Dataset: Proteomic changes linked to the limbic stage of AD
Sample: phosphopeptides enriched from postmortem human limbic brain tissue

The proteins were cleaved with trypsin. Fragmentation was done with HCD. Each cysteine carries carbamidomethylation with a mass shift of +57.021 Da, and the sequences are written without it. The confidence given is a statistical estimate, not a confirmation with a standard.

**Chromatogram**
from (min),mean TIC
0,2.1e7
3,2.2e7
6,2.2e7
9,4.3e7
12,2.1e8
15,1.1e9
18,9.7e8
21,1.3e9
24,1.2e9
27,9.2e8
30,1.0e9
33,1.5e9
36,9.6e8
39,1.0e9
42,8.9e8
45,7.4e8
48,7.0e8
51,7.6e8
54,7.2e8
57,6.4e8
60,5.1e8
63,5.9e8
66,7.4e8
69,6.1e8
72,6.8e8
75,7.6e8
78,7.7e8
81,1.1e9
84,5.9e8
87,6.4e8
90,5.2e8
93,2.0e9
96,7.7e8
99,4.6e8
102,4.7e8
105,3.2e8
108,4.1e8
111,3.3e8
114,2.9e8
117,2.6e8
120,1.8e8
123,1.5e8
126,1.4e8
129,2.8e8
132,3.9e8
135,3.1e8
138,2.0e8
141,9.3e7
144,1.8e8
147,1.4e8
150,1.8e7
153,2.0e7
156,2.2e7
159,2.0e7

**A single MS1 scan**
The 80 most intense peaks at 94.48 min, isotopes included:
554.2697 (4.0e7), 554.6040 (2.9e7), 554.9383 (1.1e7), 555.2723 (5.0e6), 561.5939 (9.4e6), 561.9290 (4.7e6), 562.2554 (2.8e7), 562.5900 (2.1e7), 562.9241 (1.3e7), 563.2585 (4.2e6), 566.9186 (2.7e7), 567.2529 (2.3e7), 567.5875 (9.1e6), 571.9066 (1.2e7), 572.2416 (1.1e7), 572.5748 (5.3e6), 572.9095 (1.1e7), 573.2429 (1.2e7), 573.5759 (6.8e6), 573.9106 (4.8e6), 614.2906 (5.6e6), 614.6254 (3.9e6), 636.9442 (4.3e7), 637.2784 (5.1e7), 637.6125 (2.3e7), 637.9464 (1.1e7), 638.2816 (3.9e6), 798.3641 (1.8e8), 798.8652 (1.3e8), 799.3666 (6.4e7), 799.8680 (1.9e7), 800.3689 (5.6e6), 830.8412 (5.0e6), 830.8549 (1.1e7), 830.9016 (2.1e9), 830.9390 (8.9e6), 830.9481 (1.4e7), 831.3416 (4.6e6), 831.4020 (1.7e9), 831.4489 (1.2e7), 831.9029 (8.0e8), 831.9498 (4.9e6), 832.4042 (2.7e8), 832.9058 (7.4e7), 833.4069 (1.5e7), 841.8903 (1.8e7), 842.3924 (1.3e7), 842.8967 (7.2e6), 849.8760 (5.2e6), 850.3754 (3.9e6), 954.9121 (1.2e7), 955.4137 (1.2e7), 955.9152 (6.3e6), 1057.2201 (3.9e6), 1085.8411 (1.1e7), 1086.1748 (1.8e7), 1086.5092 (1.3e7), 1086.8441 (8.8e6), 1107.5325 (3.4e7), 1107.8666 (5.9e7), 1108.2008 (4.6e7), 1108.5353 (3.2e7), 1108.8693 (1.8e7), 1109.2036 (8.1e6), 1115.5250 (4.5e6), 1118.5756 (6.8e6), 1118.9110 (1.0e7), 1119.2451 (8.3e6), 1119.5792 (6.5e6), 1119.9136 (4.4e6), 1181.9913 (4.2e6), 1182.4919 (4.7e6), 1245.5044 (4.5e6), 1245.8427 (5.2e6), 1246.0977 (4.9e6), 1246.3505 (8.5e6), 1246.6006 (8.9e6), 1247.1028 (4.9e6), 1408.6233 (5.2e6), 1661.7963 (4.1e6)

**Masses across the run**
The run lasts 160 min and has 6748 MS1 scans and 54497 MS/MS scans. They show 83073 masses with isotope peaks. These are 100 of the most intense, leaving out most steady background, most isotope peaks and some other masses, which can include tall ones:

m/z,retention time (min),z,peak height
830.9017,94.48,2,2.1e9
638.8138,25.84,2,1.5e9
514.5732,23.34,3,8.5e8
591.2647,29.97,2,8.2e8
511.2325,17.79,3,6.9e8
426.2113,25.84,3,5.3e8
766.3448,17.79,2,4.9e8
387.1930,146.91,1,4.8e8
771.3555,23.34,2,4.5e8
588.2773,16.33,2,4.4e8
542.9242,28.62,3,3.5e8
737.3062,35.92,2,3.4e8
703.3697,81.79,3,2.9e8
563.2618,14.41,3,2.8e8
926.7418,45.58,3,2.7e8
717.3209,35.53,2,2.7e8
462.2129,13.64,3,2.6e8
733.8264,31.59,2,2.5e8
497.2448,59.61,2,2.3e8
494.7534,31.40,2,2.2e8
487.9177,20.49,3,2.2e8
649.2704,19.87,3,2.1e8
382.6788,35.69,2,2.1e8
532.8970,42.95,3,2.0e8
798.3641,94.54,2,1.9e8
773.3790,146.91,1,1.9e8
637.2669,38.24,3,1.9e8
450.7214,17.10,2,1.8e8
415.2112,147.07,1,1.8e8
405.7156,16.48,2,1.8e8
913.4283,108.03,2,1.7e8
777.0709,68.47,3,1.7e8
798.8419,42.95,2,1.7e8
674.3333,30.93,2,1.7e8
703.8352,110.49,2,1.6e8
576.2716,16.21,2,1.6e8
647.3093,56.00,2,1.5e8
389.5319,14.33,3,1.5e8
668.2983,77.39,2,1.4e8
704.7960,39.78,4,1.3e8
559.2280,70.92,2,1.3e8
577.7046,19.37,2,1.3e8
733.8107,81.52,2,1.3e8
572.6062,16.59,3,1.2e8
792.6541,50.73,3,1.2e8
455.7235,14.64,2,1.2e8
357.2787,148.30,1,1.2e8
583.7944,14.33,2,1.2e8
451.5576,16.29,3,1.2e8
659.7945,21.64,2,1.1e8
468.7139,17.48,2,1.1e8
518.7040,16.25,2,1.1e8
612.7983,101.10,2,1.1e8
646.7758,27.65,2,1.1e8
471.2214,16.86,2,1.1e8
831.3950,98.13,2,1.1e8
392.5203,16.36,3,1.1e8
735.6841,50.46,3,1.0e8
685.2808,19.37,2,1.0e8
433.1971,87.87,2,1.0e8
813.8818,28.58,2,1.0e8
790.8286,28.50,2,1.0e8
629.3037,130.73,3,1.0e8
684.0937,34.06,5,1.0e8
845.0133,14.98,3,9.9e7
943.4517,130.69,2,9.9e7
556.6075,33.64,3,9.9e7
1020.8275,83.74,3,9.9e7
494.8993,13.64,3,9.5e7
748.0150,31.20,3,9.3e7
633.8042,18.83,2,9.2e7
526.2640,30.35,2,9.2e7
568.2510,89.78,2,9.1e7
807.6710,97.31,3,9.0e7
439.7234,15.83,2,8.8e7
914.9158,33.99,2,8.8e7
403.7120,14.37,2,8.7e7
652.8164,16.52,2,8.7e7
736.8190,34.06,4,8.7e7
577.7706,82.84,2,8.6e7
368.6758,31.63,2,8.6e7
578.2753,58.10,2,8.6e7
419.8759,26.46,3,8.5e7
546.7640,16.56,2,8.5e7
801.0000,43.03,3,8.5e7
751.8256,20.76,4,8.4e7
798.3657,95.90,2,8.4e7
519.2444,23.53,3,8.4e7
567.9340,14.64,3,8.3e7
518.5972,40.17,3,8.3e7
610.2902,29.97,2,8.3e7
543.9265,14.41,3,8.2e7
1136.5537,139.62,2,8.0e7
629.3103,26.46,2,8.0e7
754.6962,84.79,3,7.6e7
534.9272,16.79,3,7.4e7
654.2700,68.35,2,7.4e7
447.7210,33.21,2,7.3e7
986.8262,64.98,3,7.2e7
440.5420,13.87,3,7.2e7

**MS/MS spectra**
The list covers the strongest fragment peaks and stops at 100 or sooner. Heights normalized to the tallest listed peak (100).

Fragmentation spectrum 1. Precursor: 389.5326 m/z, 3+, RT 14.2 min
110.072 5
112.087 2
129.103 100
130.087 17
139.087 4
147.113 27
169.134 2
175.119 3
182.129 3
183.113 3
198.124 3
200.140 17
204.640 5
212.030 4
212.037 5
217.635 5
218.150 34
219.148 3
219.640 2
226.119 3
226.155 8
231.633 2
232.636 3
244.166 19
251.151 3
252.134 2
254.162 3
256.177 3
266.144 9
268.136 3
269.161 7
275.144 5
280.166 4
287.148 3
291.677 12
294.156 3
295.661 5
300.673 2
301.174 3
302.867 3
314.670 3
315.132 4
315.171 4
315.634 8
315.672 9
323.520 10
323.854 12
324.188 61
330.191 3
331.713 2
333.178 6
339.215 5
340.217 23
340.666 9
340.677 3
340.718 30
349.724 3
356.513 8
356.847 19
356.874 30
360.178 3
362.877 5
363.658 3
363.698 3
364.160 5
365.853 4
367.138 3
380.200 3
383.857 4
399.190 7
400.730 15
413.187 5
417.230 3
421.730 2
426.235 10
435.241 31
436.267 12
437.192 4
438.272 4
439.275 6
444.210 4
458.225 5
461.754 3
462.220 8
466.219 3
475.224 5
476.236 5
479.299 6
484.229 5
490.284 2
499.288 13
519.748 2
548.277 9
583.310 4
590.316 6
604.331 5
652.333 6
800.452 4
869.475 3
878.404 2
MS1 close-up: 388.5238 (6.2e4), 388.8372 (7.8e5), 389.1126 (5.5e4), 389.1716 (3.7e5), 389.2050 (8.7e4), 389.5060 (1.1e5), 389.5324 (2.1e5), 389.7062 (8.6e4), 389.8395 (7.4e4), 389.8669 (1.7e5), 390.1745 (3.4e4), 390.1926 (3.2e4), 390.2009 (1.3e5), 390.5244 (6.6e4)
Suggested sequence: AKS[+79.9663]PLKEDAK
Certainty: firm, 99%
Interpreted peaks:
| m/z | ion |
|---|---|
| 147.11 | y1 |
| 218.15 | y2 |
| 333.18 | y3 |
| 462.22 | y4 |
| 590.32 | y5 |
| 295.66 | y5^2+ |
| 800.45 | y7 |
| 400.73 | y7^2+ |
| 484.23 | y8^2+ |
| 548.28 | y9^2+ |
| 365.85 | y9^3+ |
| 200.14 | b2 |
| 367.14 | b3 |
| 475.22 | b8^2+ |
| 129.10 | y1-H2O |
| 130.09 | y1-NH3 |
| 444.21 | y4-H2O |
| 287.15 | y5-NH3^2+ |
| 869.48 | y8-H3PO4 |
| 435.24 | y8-H3PO4^2+ |
| 499.29 | y9-H3PO4^2+ |
| 182.13 | b2-H2O |
| 183.11 | b2-NH3 |
| 269.16 | b3-H3PO4 |
| 479.30 | b5-H3PO4 |
| 426.24 | b8-H3PO4^2+ |
| 466.22 | b8-H2O^2+ |
| 461.75 | b9-H3PO4^2+ |
| 356.87 | precursor-H3PO4^3+ |
| 383.86 | precursor-NH3^3+ |
| 583.31 | PLKED internal |

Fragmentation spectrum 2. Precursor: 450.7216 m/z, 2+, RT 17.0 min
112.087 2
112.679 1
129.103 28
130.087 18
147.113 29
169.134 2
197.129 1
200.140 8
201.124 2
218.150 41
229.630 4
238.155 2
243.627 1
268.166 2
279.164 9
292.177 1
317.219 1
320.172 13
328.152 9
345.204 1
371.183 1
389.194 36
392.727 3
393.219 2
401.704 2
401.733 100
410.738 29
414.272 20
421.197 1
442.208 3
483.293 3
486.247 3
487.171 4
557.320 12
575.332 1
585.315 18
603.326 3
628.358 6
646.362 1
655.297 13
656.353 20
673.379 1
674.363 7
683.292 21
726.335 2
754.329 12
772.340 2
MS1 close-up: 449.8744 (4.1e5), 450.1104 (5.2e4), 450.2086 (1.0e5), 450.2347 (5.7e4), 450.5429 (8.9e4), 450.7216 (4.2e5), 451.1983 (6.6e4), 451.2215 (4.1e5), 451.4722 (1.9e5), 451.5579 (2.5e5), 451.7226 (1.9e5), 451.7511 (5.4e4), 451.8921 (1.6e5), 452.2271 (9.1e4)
Suggested sequence: RYS[+79.9663]PVAK
Certainty: firm, 99%
Interpreted peaks:
| m/z | ion |
|---|---|
| 147.11 | y1 |
| 218.15 | y2 |
| 317.22 | y3 |
| 414.27 | y4 |
| 320.17 | b2 |
| 487.17 | b3 |
| 683.29 | b5 |
| 754.33 | b6 |
| 129.10 | y1-H2O |
| 130.09 | y1-NH3 |
| 200.14 | y2-H2O |
| 201.12 | y2-NH3 |
| 483.29 | y5-H3PO4 |
| 646.36 | y6-H3PO4 |
| 389.19 | b3-H3PO4 |
| 486.25 | b4-H3PO4 |
| 243.63 | b4-H3PO4^2+ |
| 585.32 | b5-H3PO4 |
| 656.35 | b6-H3PO4 |
| 292.18 | a2 |
| 655.30 | a5 |
| 726.34 | a6 |
| 401.73 | precursor-H3PO4^2+ |
| 442.21 | precursor-NH3^2+ |
| 169.13 | PV-CO internal |
| 197.13 | PV internal |
| 268.17 | PVA internal |
| 112.09 | imm(R-NH3) |

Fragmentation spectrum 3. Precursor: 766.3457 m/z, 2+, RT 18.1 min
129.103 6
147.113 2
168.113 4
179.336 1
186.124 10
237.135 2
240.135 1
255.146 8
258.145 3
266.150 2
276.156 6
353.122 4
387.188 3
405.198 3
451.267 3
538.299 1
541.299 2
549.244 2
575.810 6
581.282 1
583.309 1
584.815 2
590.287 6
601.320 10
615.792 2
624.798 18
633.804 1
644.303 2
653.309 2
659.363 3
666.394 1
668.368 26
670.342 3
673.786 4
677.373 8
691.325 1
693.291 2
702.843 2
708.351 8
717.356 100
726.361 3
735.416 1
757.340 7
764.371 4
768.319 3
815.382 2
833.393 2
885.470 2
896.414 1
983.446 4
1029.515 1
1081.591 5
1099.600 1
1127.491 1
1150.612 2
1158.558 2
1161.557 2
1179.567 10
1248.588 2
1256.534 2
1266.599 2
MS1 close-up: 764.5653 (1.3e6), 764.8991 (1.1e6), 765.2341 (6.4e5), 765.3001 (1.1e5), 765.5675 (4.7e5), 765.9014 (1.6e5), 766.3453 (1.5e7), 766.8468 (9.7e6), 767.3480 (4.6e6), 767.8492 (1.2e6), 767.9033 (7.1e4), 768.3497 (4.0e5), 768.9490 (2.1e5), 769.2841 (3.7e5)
Suggested sequence: GKS[+79.9663]PVSKS[+79.9663]PVEEK
Certainty: firm, 99%
Interpreted peaks:
| m/z | ion |
|---|---|
| 147.11 | y1 |
| 276.16 | y2 |
| 405.20 | y3 |
| 601.32 | y5 |
| 768.32 | y6 |
| 896.41 | y7 |
| 983.45 | y8 |
| 1179.57 | y10 |
| 590.29 | y10^2+ |
| 673.79 | y11^2+ |
| 186.12 | b2 |
| 353.12 | b3 |
| 549.24 | b5 |
| 764.37 | b7 |
| 1127.49 | b10 |
| 1256.53 | b11 |
| 693.29 | b12^2+ |
| 129.10 | y1-H2O |
| 258.15 | y2-H2O |
| 387.19 | y3-H2O |
| 583.31 | y5-H2O |
| 670.34 | y6-H3PO4 |
| 885.47 | y8-H3PO4 |
| 1081.59 | y10-H3PO4 |
| 1161.56 | y10-H2O |
| 541.30 | y10-H3PO4^2+ |
| 581.28 | y10-H2O^2+ |
| 1248.59 | y11-H3PO4 |
| 624.80 | y11-H3PO4^2+ |
| 168.11 | b2-H2O |
| 255.15 | b3-H3PO4 |
| 451.27 | b5-H3PO4 |
| 538.30 | b6-H3PO4 |
| 666.39 | b7-H3PO4 |
| 833.39 | b8-H3PO4 |
| 1029.52 | b10-H3PO4 |
| 1158.56 | b11-H3PO4 |
| 644.30 | b12-H3PO4^2+ |
| 717.36 | precursor-H3PO4^2+ |
| 757.34 | precursor-H2O^2+ |

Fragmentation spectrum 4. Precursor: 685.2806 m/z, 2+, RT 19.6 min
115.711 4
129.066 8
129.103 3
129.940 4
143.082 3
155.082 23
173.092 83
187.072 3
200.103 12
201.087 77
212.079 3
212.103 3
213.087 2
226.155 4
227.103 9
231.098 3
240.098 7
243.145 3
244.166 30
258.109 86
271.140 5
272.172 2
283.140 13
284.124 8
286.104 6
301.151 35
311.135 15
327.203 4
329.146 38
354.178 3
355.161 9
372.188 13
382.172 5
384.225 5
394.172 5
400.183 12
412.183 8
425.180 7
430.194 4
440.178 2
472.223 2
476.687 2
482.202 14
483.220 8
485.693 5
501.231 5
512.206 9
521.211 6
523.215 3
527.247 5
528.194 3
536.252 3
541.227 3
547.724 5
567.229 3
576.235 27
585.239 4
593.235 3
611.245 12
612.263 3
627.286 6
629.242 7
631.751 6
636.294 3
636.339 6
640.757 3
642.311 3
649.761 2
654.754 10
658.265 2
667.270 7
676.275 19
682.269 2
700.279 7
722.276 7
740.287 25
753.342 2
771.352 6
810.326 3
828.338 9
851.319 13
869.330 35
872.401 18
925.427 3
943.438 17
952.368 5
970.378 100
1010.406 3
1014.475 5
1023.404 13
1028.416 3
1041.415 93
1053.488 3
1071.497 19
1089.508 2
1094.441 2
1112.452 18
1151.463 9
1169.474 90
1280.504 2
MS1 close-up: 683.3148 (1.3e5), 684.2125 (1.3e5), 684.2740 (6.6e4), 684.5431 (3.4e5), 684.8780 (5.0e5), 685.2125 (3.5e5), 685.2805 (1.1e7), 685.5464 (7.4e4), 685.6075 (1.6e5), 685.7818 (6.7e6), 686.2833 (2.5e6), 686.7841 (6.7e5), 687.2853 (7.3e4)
Suggested sequence: AEGAATEEEGT[+79.9663]PK
Certainty: firm, 99%
Interpreted peaks:
| m/z | ion |
|---|---|
| 244.17 | y2 |
| 425.18 | y3 |
| 482.20 | y4 |
| 611.25 | y5 |
| 740.29 | y6 |
| 869.33 | y7 |
| 970.38 | y8 |
| 485.69 | y8^2+ |
| 1041.42 | y9 |
| 521.21 | y9^2+ |
| 1112.45 | y10 |
| 1169.47 | y11 |
| 585.24 | y11^2+ |
| 649.76 | y12^2+ |
| 201.09 | b2 |
| 258.11 | b3 |
| 329.15 | b4 |
| 400.18 | b5 |
| 501.23 | b6 |
| 129.10 | y1-H2O |
| 226.16 | y2-H2O |
| 327.20 | y3-H3PO4 |
| 384.23 | y4-H3PO4 |
| 593.24 | y5-H2O |
| 642.31 | y6-H3PO4 |
| 722.28 | y6-H2O |
| 771.35 | y7-H3PO4 |
| 851.32 | y7-H2O |
| 872.40 | y8-H3PO4 |
| 952.37 | y8-H2O |
| 476.69 | y8-H2O^2+ |
| 943.44 | y9-H3PO4 |
| 1023.40 | y9-H2O |
| 472.22 | y9-H3PO4^2+ |
| 512.21 | y9-H2O^2+ |
| 1014.48 | y10-H3PO4 |
| 1094.44 | y10-H2O |
| 547.72 | y10-H2O^2+ |
| 1071.50 | y11-H3PO4 |
| 1151.46 | y11-H2O |
| 536.25 | y11-H3PO4^2+ |
| 576.24 | y11-H2O^2+ |
| 1280.50 | y12-H2O |
| 640.76 | y12-H2O^2+ |
| 240.10 | b3-H2O |
| 311.14 | b4-H2O |
| 382.17 | b5-H2O |
| 483.22 | b6-H2O |
| 612.26 | b7-H2O |
| 1028.42 | b11-H3PO4 |
| 173.09 | a2 |
| 301.15 | a4 |
| 372.19 | a5 |
| 636.29 | precursor-H3PO4^2+ |
| 676.28 | precursor-H2O^2+ |
| 129.07 | GA internal |
| 143.08 | AA internal |
| 187.07 | EG internal |
| 200.10 | GAA internal |
| 213.09 | TE-H2O internal |
| 231.10 | TE internal |

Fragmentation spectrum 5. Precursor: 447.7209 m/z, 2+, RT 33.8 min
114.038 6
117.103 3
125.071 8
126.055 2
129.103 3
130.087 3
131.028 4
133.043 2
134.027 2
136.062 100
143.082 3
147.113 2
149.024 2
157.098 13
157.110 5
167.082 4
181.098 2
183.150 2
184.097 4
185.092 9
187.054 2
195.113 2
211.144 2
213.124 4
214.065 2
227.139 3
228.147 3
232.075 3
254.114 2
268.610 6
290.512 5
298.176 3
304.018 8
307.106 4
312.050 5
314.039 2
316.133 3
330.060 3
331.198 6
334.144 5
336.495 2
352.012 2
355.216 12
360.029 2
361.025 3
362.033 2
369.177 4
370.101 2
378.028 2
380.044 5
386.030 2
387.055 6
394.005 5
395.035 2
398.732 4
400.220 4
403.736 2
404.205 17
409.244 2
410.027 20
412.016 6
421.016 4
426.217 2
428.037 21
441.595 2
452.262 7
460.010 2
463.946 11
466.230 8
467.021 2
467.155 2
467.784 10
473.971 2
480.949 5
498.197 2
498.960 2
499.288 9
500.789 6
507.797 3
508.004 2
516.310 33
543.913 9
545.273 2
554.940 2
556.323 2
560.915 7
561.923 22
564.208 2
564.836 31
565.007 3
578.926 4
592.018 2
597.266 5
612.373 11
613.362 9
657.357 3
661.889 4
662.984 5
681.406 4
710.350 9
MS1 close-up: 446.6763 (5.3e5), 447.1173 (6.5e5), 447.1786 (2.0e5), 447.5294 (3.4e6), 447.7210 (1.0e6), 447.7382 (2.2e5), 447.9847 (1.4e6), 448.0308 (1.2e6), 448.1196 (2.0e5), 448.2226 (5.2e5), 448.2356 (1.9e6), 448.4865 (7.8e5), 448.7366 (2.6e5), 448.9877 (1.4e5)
Suggested sequence: SPLVS[+79.9663]PSK
Certainty: firm, 98%
Interpreted peaks:
| m/z | ion |
|---|---|
| 147.11 | y1 |
| 331.20 | y3 |
| 498.20 | y4 |
| 597.27 | y5 |
| 710.35 | y6 |
| 404.21 | y7^2+ |
| 185.09 | b2 |
| 298.18 | b3 |
| 129.10 | y1-H2O |
| 130.09 | y1-NH3 |
| 400.22 | y4-H3PO4 |
| 499.29 | y5-H3PO4 |
| 612.37 | y6-H3PO4 |
| 355.22 | y7-H3PO4^2+ |
| 167.08 | b2-H2O |
| 157.10 | a2 |
| 398.73 | precursor-H3PO4^2+ |

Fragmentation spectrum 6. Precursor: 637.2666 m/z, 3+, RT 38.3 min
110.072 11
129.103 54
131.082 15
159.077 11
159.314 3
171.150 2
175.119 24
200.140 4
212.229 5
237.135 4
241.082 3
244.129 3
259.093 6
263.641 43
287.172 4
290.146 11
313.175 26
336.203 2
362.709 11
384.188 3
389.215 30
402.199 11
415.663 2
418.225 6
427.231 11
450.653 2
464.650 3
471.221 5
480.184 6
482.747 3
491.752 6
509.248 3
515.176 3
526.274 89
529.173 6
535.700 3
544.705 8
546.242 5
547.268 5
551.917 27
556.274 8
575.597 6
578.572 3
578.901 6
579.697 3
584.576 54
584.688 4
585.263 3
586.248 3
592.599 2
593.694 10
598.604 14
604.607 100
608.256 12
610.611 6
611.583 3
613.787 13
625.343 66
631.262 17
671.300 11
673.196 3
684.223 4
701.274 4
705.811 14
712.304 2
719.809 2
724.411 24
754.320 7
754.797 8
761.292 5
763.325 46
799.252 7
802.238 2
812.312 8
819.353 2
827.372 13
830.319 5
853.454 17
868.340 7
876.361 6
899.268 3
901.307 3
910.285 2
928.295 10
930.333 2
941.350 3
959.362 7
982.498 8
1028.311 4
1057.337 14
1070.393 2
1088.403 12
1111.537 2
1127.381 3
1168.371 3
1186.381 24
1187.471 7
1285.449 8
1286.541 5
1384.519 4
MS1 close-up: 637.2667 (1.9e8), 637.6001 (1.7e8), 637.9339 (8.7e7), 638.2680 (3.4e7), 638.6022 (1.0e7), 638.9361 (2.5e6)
Suggested sequence: SAKDS[+79.9663]DDEEEVVHVDR
Certainty: firm, 99%
Interpreted peaks:
| m/z | ion |
|---|---|
| 175.12 | y1 |
| 290.15 | y2 |
| 389.22 | y3 |
| 526.27 | y4 |
| 263.64 | y4^2+ |
| 625.34 | y5 |
| 313.18 | y5^2+ |
| 724.41 | y6 |
| 362.71 | y6^2+ |
| 853.45 | y7 |
| 427.23 | y7^2+ |
| 982.50 | y8 |
| 491.75 | y8^2+ |
| 1111.54 | y9 |
| 556.27 | y9^2+ |
| 613.79 | y10^2+ |
| 671.30 | y11^2+ |
| 754.80 | y12^2+ |
| 812.31 | y13^2+ |
| 876.36 | y14^2+ |
| 584.58 | y14^3+ |
| 608.26 | y15^3+ |
| 159.08 | b2 |
| 287.17 | b3 |
| 402.20 | b4 |
| 684.22 | b6 |
| 799.25 | b7 |
| 928.30 | b8 |
| 464.65 | b8^2+ |
| 1057.34 | b9 |
| 529.17 | b9^2+ |
| 1186.38 | b10 |
| 593.69 | b10^2+ |
| 1285.45 | b11 |
| 1384.52 | b12 |
| 761.29 | b13^2+ |
| 868.34 | b15^2+ |
| 509.25 | y4-NH3 |
| 418.23 | y7-H2O^2+ |
| 482.75 | y8-H2O^2+ |
| 547.27 | y9-H2O^2+ |
| 705.81 | y12-H3PO4^2+ |
| 763.33 | y13-H3PO4^2+ |
| 827.37 | y14-H3PO4^2+ |
| 384.19 | b4-H2O |
| 471.22 | b5-H3PO4 |
| 586.25 | b6-H3PO4 |
| 701.27 | b7-H3PO4 |
| 830.32 | b8-H3PO4 |
| 910.29 | b8-H2O |
| 415.66 | b8-H3PO4^2+ |
| 959.36 | b9-H3PO4 |
| 480.18 | b9-H3PO4^2+ |
| 1088.40 | b10-H3PO4 |
| 1168.37 | b10-H2O |
| 544.71 | b10-H3PO4^2+ |
| 584.69 | b10-H2O^2+ |
| 1187.47 | b11-H3PO4 |
| 1286.54 | b12-H3PO4 |
| 712.30 | b13-H3PO4^2+ |
| 819.35 | b15-H3PO4^2+ |
| 131.08 | a2 |
| 604.61 | precursor-H3PO4^3+ |
| 631.26 | precursor-H2O^3+ |
| 200.14 | AK internal |
| 237.14 | VH internal |
| 241.08 | EE-H2O internal |
| 244.13 | KD internal |
| 259.09 | EE internal |
| 336.20 | VVH internal |
| 110.07 | imm(H) |

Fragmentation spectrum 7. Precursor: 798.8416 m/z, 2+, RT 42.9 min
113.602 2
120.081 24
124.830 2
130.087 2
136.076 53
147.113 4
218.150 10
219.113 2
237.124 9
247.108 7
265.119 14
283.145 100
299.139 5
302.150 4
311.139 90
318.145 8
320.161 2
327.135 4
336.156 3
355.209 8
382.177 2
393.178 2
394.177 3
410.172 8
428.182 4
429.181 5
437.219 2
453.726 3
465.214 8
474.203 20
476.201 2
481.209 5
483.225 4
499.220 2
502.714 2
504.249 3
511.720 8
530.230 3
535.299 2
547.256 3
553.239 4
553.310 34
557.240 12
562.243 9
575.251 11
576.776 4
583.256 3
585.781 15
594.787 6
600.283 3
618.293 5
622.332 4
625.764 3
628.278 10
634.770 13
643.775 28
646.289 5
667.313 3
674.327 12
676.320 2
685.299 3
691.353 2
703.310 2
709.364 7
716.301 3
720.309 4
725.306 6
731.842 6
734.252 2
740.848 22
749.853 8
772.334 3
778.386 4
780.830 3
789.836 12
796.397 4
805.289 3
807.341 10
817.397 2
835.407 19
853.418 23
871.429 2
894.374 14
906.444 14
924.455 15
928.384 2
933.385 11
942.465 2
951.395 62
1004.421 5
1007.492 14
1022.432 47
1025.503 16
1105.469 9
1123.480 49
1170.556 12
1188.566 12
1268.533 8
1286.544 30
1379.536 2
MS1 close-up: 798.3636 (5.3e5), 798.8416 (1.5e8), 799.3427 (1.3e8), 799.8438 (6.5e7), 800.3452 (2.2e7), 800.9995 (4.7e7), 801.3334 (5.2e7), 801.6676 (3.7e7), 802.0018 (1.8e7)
Suggested sequence: FYYTAGSSS[+79.9663]PTHAK
Certainty: firm, 98%
Interpreted peaks:
| m/z | ion |
|---|---|
| 147.11 | y1 |
| 218.15 | y2 |
| 355.21 | y3 |
| 553.31 | y5 |
| 720.31 | y6 |
| 807.34 | y7 |
| 894.37 | y8 |
| 951.40 | y9 |
| 476.20 | y9^2+ |
| 1022.43 | y10 |
| 511.72 | y10^2+ |
| 1123.48 | y11 |
| 562.24 | y11^2+ |
| 1286.54 | y12 |
| 643.78 | y12^2+ |
| 725.31 | y13^2+ |
| 311.14 | b2 |
| 474.20 | b3 |
| 575.25 | b4 |
| 646.29 | b5 |
| 703.31 | b6 |
| 1379.54 | b12 |
| 130.09 | y1-NH3 |
| 535.30 | y5-H2O |
| 622.33 | y6-H3PO4 |
| 709.36 | y7-H3PO4 |
| 796.40 | y8-H3PO4 |
| 853.42 | y9-H3PO4 |
| 933.39 | y9-H2O |
| 924.46 | y10-H3PO4 |
| 1004.42 | y10-H2O |
| 502.71 | y10-H2O^2+ |
| 1025.50 | y11-H3PO4 |
| 1105.47 | y11-H2O |
| 553.24 | y11-H2O^2+ |
| 1188.57 | y12-H3PO4 |
| 1268.53 | y12-H2O |
| 594.79 | y12-H3PO4^2+ |
| 634.77 | y12-H2O^2+ |
| 676.32 | y13-H3PO4^2+ |
| 716.30 | y13-H2O^2+ |
| 557.24 | b4-H2O |
| 628.28 | b5-H2O |
| 685.30 | b6-H2O |
| 772.33 | b7-H2O |
| 283.15 | a2 |
| 547.26 | a4 |
| 618.29 | a5 |
| 749.85 | precursor-H3PO4^2+ |
| 789.84 | precursor-H2O^2+ |
| 237.12 | YT-CO internal |
| 247.11 | YT-H2O internal |
| 265.12 | YT internal |
| 299.14 | YY-CO internal |
| 318.15 | YTA-H2O internal |
| 327.14 | YY internal |
| 336.16 | YTA internal |
| 393.18 | YTAG internal |
| 410.17 | YYT-H2O internal |
| 428.18 | YYT internal |
| 499.22 | YYTA internal |
| 120.08 | imm(F) |
| 136.08 | imm(Y) |

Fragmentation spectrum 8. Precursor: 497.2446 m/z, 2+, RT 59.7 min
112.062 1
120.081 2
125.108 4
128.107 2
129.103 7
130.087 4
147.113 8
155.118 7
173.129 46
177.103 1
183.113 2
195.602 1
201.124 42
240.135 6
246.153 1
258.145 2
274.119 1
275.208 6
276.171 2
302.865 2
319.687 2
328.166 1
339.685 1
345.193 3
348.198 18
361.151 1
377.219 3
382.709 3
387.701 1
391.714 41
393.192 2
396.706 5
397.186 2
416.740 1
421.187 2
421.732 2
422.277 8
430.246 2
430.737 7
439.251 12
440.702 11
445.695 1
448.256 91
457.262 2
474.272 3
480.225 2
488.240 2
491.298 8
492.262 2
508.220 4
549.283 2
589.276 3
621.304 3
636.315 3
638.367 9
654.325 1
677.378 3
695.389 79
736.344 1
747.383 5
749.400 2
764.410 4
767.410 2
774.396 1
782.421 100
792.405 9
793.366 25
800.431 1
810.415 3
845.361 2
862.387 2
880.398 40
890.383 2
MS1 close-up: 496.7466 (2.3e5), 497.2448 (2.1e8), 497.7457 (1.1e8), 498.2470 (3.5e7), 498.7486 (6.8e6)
Suggested sequence: LSGFS[+79.9663]FKK
Certainty: firm, 99%
Interpreted peaks:
| m/z | ion |
|---|---|
| 147.11 | y1 |
| 275.21 | y2 |
| 422.28 | y3 |
| 589.28 | y4 |
| 736.34 | y5 |
| 793.37 | y6 |
| 397.19 | y6^2+ |
| 880.40 | y7 |
| 440.70 | y7^2+ |
| 201.12 | b2 |
| 258.15 | b3 |
| 129.10 | y1-H2O |
| 130.09 | y1-NH3 |
| 491.30 | y4-H3PO4 |
| 246.15 | y4-H3PO4^2+ |
| 638.37 | y5-H3PO4 |
| 319.69 | y5-H3PO4^2+ |
| 695.39 | y6-H3PO4 |
| 348.20 | y6-H3PO4^2+ |
| 782.42 | y7-H3PO4 |
| 862.39 | y7-H2O |
| 391.71 | y7-H3PO4^2+ |
| 183.11 | b2-H2O |
| 240.14 | b3-H2O |
| 621.30 | b6-H3PO4 |
| 749.40 | b7-H3PO4 |
| 173.13 | a2 |
| 448.26 | precursor-H3PO4^2+ |
| 488.24 | precursor-H2O^2+ |
| 276.17 | FK internal |
| 120.08 | imm(F) |

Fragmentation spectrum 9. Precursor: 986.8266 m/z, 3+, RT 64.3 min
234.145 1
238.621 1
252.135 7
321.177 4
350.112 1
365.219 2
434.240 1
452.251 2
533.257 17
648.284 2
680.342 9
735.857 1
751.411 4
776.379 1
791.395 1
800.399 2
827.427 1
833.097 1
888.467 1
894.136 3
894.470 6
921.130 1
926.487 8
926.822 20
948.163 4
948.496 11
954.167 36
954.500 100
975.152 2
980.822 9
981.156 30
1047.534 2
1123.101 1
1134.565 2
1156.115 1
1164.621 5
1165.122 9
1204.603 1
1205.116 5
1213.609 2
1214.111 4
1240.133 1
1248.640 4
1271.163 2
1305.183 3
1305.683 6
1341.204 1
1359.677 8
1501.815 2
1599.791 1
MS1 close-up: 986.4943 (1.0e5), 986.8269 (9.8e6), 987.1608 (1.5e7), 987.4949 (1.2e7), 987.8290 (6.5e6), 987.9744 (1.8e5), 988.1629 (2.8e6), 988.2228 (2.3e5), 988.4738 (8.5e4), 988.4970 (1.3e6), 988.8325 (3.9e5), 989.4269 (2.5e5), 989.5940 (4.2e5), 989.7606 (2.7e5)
Suggested sequence: T[+79.9663]PALSPQRPLTTQQPQSGTLKDPDSSK
Certainty: good, 90%
Interpreted peaks:
| m/z | ion |
|---|---|
| 234.15 | y2 |
| 321.18 | y3 |
| 533.26 | y5 |
| 648.28 | y6 |
| 776.38 | y7 |
| 1047.53 | y10 |
| 1134.57 | y11 |
| 1359.68 | y13 |
| 680.34 | y13^2+ |
| 1205.12 | y22^2+ |
| 1248.64 | y23^2+ |
| 1305.18 | y24^2+ |
| 894.14 | y25^3+ |
| 926.49 | y26^3+ |
| 350.11 | b3 |
| 1599.79 | b14 |
| 800.40 | b14^2+ |
| 1213.61 | b22^2+ |
| 735.86 | y14-NH3^2+ |
| 1240.13 | y23-NH3^2+ |
| 252.14 | b3-H3PO4 |
| 365.22 | b4-H3PO4 |
| 452.25 | b5-H3PO4 |
| 1501.82 | b14-H3PO4 |
| 751.41 | b14-H3PO4^2+ |
| 791.40 | b14-H2O^2+ |
| 1164.62 | b22-H3PO4^2+ |
| 1204.60 | b22-H2O^2+ |
| 954.17 | precursor-H3PO4^3+ |
| 980.82 | precursor-H2O^3+ |
| 981.16 | precursor-NH3^3+ |
| 894.47 | y25^3+ isotope |
| 926.82 | y26^3+ isotope |
| 954.50 | precursor-H3PO4^3+ isotope |
| 1165.12 | b22-H3PO4^2+ isotope |
| 1214.11 | b22^2+ isotope |
| 1305.68 | y24^2+ isotope |

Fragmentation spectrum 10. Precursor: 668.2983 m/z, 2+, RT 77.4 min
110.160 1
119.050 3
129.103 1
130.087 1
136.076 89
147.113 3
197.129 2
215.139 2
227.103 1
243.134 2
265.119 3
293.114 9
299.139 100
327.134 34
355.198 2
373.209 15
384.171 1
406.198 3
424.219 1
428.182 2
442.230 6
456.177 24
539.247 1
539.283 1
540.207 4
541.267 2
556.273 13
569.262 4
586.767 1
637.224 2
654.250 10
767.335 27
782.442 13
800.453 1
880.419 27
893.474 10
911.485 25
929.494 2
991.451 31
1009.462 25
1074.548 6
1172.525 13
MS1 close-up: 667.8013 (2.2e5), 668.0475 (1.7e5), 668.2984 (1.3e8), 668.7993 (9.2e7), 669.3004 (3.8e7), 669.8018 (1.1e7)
Suggested sequence: YYEILNS[+79.9663]PEK
Certainty: firm, 99%
Interpreted peaks:
| m/z | ion |
|---|---|
| 147.11 | y1 |
| 373.21 | y3 |
| 540.21 | y4 |
| 654.25 | y5 |
| 767.34 | y6 |
| 384.17 | y6^2+ |
| 880.42 | y7 |
| 1009.46 | y8 |
| 1172.53 | y9 |
| 586.77 | y9^2+ |
| 327.13 | b2 |
| 456.18 | b3 |
| 569.26 | b4 |
| 129.10 | y1-H2O |
| 130.09 | y1-NH3 |
| 355.20 | y3-H2O |
| 442.23 | y4-H3PO4 |
| 556.27 | y5-H3PO4 |
| 637.22 | y5-NH3 |
| 782.44 | y7-H3PO4 |
| 911.49 | y8-H3PO4 |
| 991.45 | y8-H2O |
| 1074.55 | y9-H3PO4 |
| 299.14 | a2 |
| 428.18 | a3 |
| 541.27 | a4 |
| 215.14 | EI-CO internal |
| 227.10 | PE internal |
| 243.13 | EI internal |
| 265.12 | YE-CO internal |
| 293.11 | YE internal |
| 406.20 | YEI internal |
| 136.08 | imm(Y) |

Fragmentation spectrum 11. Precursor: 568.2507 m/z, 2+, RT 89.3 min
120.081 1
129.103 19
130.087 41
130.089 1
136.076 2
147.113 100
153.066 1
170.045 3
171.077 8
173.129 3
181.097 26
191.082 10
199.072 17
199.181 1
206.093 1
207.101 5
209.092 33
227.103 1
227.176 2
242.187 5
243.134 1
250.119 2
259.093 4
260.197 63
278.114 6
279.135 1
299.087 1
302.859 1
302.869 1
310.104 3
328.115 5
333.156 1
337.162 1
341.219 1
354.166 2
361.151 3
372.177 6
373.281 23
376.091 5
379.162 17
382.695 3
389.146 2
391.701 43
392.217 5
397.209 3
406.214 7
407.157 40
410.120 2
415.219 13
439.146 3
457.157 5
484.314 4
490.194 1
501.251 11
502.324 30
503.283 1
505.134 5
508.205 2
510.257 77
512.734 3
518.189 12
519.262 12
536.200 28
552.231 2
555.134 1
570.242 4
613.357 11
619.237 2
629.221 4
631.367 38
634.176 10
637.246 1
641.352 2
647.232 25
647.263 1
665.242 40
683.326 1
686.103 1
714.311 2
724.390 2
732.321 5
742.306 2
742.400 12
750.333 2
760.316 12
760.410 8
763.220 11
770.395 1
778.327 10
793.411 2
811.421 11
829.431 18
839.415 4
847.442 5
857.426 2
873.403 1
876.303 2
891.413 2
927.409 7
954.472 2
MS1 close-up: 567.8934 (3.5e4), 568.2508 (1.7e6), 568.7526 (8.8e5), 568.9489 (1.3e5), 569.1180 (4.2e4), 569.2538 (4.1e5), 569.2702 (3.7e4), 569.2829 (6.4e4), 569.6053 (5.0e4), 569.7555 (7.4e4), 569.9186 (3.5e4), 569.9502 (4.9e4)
Suggested sequence: [-17.0265]-QPS[+79.9663]EEEIIK
Certainty: firm, 99%
Interpreted peaks:
| m/z | ion |
|---|---|
| 147.11 | y1 |
| 260.20 | y2 |
| 373.28 | y3 |
| 502.32 | y4 |
| 631.37 | y5 |
| 760.41 | y6 |
| 927.41 | y7 |
| 512.73 | y8^2+ |
| 209.09 | b2 |
| 376.09 | b3 |
| 505.13 | b4 |
| 634.18 | b5 |
| 763.22 | b6 |
| 876.30 | b7 |
| 129.10 | y1-H2O |
| 130.09 | y1-NH3 |
| 242.19 | y2-H2O |
| 484.31 | y4-H2O |
| 613.36 | y5-H2O |
| 742.40 | y6-H2O |
| 829.43 | y7-H3PO4 |
| 415.22 | y7-H3PO4^2+ |
| 191.08 | b2-H2O |
| 278.11 | b3-H3PO4 |
| 407.16 | b4-H3PO4 |
| 536.20 | b5-H3PO4 |
| 665.24 | b6-H3PO4 |
| 778.33 | b7-H3PO4 |
| 891.41 | b8-H3PO4 |
| 181.10 | a2 |
| 519.26 | precursor-H3PO4^2+ |
| 199.18 | II-CO internal |
| 227.18 | II internal |
| 243.13 | EI internal |
| 259.09 | EE internal |
| 354.17 | EEI-H2O internal |
| 372.18 | EEI internal |
| 555.13 | S[+79.9663]EEE internal |

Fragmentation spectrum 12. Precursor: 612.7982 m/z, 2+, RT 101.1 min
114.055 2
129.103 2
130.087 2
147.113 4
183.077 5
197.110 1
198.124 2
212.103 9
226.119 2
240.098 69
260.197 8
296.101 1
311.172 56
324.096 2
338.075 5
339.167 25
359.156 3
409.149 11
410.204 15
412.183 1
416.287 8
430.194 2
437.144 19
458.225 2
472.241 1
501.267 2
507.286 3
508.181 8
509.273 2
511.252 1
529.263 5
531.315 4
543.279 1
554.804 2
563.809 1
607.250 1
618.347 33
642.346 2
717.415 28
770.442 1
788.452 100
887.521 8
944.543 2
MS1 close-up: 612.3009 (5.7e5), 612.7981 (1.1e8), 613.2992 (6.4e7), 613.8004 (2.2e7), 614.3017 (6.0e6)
Suggested sequence: [+42.0106]-AS[+79.9663]GVAVSDGVIK
Certainty: firm, 99%
Interpreted peaks:
| m/z | ion |
|---|---|
| 147.11 | y1 |
| 260.20 | y2 |
| 416.29 | y4 |
| 531.32 | y5 |
| 618.35 | y6 |
| 717.42 | y7 |
| 788.45 | y8 |
| 887.52 | y9 |
| 944.54 | y10 |
| 114.06 | b1 |
| 338.08 | b3 |
| 437.14 | b4 |
| 508.18 | b5 |
| 607.25 | b6 |
| 129.10 | y1-H2O |
| 130.09 | y1-NH3 |
| 770.44 | y8-H2O |
| 507.29 | y11-H3PO4^2+ |
| 183.08 | b2-H3PO4 |
| 240.10 | b3-H3PO4 |
| 339.17 | b4-H3PO4 |
| 410.20 | b5-H3PO4 |
| 509.27 | b6-H3PO4 |
| 409.15 | a4 |
| 563.81 | precursor-H3PO4^2+ |
| 324.10 | S[+79.9663]GV internal |
| 359.16 | VSDG internal |

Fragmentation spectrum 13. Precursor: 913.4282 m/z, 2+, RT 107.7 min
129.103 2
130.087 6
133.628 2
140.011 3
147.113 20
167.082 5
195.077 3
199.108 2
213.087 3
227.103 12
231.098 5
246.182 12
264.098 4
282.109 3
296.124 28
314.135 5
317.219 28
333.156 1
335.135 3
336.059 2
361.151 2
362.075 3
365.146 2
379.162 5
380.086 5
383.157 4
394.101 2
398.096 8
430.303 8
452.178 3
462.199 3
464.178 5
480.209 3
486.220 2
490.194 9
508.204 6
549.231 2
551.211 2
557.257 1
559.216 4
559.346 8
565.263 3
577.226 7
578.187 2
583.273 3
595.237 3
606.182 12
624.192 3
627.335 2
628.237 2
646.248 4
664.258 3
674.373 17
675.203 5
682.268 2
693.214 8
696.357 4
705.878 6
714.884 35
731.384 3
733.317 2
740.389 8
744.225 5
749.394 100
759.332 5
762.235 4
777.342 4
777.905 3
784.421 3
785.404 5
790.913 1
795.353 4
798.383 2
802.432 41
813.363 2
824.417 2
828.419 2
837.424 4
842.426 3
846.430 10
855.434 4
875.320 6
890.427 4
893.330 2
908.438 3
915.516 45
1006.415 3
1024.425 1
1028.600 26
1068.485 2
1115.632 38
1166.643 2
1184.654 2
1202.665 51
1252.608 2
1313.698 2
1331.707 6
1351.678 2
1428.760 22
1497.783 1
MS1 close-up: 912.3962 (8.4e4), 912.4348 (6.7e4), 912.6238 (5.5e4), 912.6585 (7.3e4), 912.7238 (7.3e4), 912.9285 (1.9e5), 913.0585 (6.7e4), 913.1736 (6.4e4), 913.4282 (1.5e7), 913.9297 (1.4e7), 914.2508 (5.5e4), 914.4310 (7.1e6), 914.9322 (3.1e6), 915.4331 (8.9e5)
Suggested sequence: ETS[+79.9663]PESSLIQDEIAVK
Certainty: firm, 99%
Interpreted peaks:
| m/z | ion |
|---|---|
| 147.11 | y1 |
| 246.18 | y2 |
| 317.22 | y3 |
| 430.30 | y4 |
| 559.35 | y5 |
| 674.37 | y6 |
| 802.43 | y7 |
| 915.52 | y8 |
| 1028.60 | y9 |
| 1115.63 | y10 |
| 1202.67 | y11 |
| 1331.71 | y12 |
| 1428.76 | y13 |
| 714.88 | y13^2+ |
| 798.38 | y14^2+ |
| 231.10 | b2 |
| 398.10 | b3 |
| 624.19 | b5 |
| 1024.43 | b9 |
| 129.10 | y1-H2O |
| 130.09 | y1-NH3 |
| 784.42 | y7-H2O |
| 785.40 | y7-NH3 |
| 1184.65 | y11-H2O |
| 1313.70 | y12-H2O |
| 705.88 | y13-H2O^2+ |
| 1497.78 | y14-H3PO4 |
| 749.39 | y14-H3PO4^2+ |
| 213.09 | b2-H2O |
| 380.09 | b3-H2O |
| 606.18 | b5-H2O |
| 693.21 | b6-H2O |
| 813.36 | b8-H3PO4 |
| 893.33 | b8-H2O |
| 1006.42 | b9-H2O |
| 199.11 | PE-CO internal |
| 227.10 | PE internal |
| 296.12 | PES-H2O internal |
| 314.14 | PES internal |
| 394.10 | S[+79.9663]PE internal |
| 486.22 | IQDE internal |
| 627.34 | PESSLI internal |

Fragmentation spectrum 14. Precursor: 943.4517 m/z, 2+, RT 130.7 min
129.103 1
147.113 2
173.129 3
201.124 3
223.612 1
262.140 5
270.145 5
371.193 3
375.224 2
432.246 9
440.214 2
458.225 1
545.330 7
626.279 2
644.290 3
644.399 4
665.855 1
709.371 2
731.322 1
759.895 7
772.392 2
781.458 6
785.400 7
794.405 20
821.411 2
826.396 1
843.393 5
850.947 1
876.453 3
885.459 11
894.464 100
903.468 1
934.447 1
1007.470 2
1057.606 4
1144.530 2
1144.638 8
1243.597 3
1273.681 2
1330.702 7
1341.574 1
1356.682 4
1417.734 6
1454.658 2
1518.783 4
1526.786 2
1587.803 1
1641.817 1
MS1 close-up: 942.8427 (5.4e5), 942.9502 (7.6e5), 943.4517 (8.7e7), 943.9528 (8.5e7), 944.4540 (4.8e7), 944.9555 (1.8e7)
Suggested sequence: SLS[+79.9663]TSGESLYHVLGLDK
Certainty: firm, 99%
Interpreted peaks:
| m/z | ion |
|---|---|
| 147.11 | y1 |
| 262.14 | y2 |
| 375.22 | y3 |
| 432.25 | y4 |
| 545.33 | y5 |
| 644.40 | y6 |
| 781.46 | y7 |
| 1057.61 | y9 |
| 1144.64 | y10 |
| 1273.68 | y11 |
| 1330.70 | y12 |
| 665.86 | y12^2+ |
| 1417.73 | y13 |
| 709.37 | y13^2+ |
| 1518.78 | y14 |
| 759.90 | y14^2+ |
| 843.39 | y15^2+ |
| 201.12 | b2 |
| 1341.57 | b12 |
| 1454.66 | b13 |
| 129.10 | y1-H2O |
| 1587.80 | y15-H3PO4 |
| 794.41 | y15-H3PO4^2+ |
| 850.95 | y16-H3PO4^2+ |
| 270.15 | b3-H3PO4 |
| 371.19 | b4-H3PO4 |
| 458.23 | b5-H3PO4 |
| 644.29 | b7-H3PO4 |
| 731.32 | b8-H3PO4 |
| 1007.47 | b10-H3PO4 |
| 1144.53 | b11-H3PO4 |
| 1243.60 | b12-H3PO4 |
| 1356.68 | b13-H3PO4 |
| 1526.79 | b15-H3PO4 |
| 1641.82 | b16-H3PO4 |
| 821.41 | b16-H3PO4^2+ |
| 173.13 | a2 |
| 894.46 | precursor-H3PO4^2+ |
| 934.45 | precursor-H2O^2+ |

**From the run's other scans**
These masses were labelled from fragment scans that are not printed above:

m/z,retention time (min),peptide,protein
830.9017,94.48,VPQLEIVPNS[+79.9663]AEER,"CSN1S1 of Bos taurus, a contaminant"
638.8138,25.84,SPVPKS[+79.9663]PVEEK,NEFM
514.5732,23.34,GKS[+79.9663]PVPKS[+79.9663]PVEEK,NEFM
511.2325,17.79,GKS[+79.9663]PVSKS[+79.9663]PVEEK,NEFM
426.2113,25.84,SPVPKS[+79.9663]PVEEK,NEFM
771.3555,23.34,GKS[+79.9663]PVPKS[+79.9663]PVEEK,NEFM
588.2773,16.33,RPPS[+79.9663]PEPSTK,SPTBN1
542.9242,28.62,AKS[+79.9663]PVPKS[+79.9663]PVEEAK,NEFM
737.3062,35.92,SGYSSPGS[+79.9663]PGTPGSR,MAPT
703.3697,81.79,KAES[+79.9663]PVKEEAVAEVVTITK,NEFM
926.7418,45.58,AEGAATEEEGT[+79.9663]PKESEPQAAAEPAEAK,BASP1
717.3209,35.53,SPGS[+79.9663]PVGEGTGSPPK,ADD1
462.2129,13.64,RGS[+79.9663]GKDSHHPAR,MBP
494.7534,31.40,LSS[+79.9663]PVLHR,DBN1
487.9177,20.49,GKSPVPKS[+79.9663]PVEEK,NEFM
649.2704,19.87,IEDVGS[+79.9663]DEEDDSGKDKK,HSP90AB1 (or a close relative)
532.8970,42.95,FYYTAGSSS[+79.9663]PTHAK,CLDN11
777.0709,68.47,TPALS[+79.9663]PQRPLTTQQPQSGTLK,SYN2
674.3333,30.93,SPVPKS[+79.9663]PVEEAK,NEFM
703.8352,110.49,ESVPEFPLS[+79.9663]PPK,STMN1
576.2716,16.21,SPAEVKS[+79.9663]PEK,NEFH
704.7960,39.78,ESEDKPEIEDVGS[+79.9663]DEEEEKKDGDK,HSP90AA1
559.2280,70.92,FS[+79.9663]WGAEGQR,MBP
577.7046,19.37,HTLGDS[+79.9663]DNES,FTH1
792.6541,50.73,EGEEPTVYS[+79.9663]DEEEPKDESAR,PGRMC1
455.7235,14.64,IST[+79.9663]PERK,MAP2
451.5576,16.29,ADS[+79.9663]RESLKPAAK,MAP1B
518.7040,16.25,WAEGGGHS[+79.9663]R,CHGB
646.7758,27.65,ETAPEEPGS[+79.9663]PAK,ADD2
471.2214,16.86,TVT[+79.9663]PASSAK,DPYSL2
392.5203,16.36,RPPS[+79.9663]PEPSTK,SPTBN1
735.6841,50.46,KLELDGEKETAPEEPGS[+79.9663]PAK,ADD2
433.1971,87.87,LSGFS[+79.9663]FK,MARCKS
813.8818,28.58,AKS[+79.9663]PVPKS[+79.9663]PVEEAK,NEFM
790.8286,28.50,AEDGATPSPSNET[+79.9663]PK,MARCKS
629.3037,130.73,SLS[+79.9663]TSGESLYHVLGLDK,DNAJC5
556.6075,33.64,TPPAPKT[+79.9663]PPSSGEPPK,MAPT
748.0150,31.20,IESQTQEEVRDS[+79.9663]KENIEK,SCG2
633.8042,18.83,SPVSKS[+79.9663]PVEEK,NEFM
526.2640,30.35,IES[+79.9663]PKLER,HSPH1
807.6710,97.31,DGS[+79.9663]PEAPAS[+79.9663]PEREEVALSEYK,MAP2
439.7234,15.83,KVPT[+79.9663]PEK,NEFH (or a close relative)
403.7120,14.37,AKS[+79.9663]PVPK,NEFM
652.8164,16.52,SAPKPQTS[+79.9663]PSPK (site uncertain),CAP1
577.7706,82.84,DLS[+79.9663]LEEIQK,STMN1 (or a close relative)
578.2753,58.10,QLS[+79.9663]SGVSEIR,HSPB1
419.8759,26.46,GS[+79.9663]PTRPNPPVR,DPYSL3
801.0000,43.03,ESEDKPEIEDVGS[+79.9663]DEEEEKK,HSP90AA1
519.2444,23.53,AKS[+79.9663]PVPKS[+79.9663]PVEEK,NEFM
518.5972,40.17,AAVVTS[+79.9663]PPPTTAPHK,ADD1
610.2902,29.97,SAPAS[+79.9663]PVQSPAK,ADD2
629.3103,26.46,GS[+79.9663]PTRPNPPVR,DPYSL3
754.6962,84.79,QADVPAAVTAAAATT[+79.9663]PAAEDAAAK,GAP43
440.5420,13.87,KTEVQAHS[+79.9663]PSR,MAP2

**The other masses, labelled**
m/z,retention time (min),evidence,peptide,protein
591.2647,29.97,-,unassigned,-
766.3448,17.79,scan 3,GKS[+79.9663]PVSKS[+79.9663]PVEEK,NEFM
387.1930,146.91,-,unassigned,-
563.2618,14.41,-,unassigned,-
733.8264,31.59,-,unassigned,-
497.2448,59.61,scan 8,LSGFS[+79.9663]FKK,MARCKS
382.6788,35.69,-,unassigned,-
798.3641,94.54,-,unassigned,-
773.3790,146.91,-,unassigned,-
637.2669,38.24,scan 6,SAKDS[+79.9663]DDEEEVVHVDR,STX1B
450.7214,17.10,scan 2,RYS[+79.9663]PVAK,DLG4
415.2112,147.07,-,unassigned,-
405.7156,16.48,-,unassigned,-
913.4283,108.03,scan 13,ETS[+79.9663]PESSLIQDEIAVK,MAP2
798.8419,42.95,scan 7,FYYTAGSSS[+79.9663]PTHAK,CLDN11
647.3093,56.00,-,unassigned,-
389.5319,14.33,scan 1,AKS[+79.9663]PLKEDAK,NEFH
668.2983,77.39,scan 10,YYEILNS[+79.9663]PEK,YWHAZ (or a close relative)
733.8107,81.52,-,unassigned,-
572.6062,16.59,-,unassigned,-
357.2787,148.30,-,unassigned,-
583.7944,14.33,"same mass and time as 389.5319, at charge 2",AKS[+79.9663]PLKEDAK,NEFH
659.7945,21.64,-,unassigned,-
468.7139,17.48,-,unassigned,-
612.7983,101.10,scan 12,[+42.0106]-AS[+79.9663]GVAVSDGVIK,CFL1
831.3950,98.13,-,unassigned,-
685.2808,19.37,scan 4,AEGAATEEEGT[+79.9663]PK,BASP1
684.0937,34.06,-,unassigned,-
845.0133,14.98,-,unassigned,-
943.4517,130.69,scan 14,SLS[+79.9663]TSGESLYHVLGLDK,DNAJC5
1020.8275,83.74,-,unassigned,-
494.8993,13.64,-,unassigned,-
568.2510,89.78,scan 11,[-17.0265]-QPS[+79.9663]EEEIIK,PEA15
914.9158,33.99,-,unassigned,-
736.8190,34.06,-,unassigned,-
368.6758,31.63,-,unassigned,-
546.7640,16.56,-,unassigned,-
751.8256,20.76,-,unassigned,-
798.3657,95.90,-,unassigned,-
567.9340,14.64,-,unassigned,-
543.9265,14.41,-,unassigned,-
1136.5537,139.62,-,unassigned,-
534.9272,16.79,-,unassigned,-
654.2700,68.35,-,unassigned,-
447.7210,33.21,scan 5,SPLVS[+79.9663]PSK,ADD2
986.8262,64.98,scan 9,T[+79.9663]PALSPQRPLTTQQPQSGTLKDPDSSK,SYN2

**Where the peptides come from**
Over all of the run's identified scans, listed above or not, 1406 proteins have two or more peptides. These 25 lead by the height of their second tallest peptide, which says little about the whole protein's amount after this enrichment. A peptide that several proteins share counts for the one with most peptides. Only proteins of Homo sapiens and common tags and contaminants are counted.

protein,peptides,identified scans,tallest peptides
"Neurofilament medium polypeptide (NEFM, P07197)",40,340,1.5e9 8.5e8 6.9e8
"Neurofilament heavy polypeptide (NEFH, P12036)",38,85,1.6e8 1.5e8 8.8e7
"Myelin basic protein (MBP, P02686)",29,139,2.6e8 1.3e8 8.9e7
"Microtubule-associated protein 2 (MAP2, P11137)",82,356,1.7e8 1.2e8 9.0e7
"Dihydropyrimidinase-related protein 2 (DPYSL2, Q16555)",23,61,2.9e8 1.1e8 1.4e7
"Beta-adducin (ADD2, P35612)",40,209,1.1e8 1.0e8 8.3e7
"Brain acid soluble protein 1 (BASP1, P80723)",23,96,2.7e8 1.0e8 6.3e7
"Myristoylated alanine-rich C-kinase substrate (MARCKS, P29966)",23,70,2.3e8 1.0e8 1.0e8
"Microtubule-associated protein tau (MAPT, P10636)",42,259,3.4e8 9.9e7 3.9e7
"Spectrin beta chain, non-erythrocytic 1 (SPTBN1, Q01082)",35,140,4.4e8 8.8e7 5.0e7
"Stathmin (STMN1, P16949)",21,115,1.6e8 8.6e7 4.8e7
"Heat shock protein HSP 90-alpha (HSP90AA1, P07900)",13,72,1.3e8 8.5e7 3.2e7
"Alpha-adducin (ADD1, P35611)",32,124,2.7e8 8.3e7 3.1e7
"Synapsin-2 (SYN2, Q92777)",23,86,1.7e8 7.2e7 1.6e7
"Microtubule-associated protein 1B (MAP1B, P46821)",125,713,1.2e8 6.8e7 6.3e7
"Heat shock protein HSP 90-beta (HSP90AB1, P08238)",12,42,2.1e8 6.6e7 1.1e7
"Microtubule-associated protein 1A (MAP1A, P78559)",81,368,5.7e7 5.5e7 3.0e7
"Neuromodulin (GAP43, P17677)",22,95,7.6e7 4.3e7 4.1e7
"Secretogranin-1 (CHGB, P05060)",29,90,1.1e8 4.0e7 1.8e7
"Paralemmin-1 (PALM, O75781)",17,79,5.2e7 4.0e7 8.5e6
"14-3-3 protein zeta/delta (YWHAZ, P63104)",21,55,1.4e8 3.6e7 2.9e7
"Proline-rich transmembrane protein 2 (PRRT2, Q7Z6L0)",17,33,6.7e7 3.6e7 1.6e7
"Glial fibrillary acidic protein (GFAP, P14136)",42,126,5.2e7 3.4e7 3.1e7
"Protein kinase C alpha type (PRKCA, P17252)",18,56,6.2e7 3.4e7 2.3e7
"Secretogranin-2 (SCG2, P13521)",11,45,9.3e7 3.1e7 1.1e7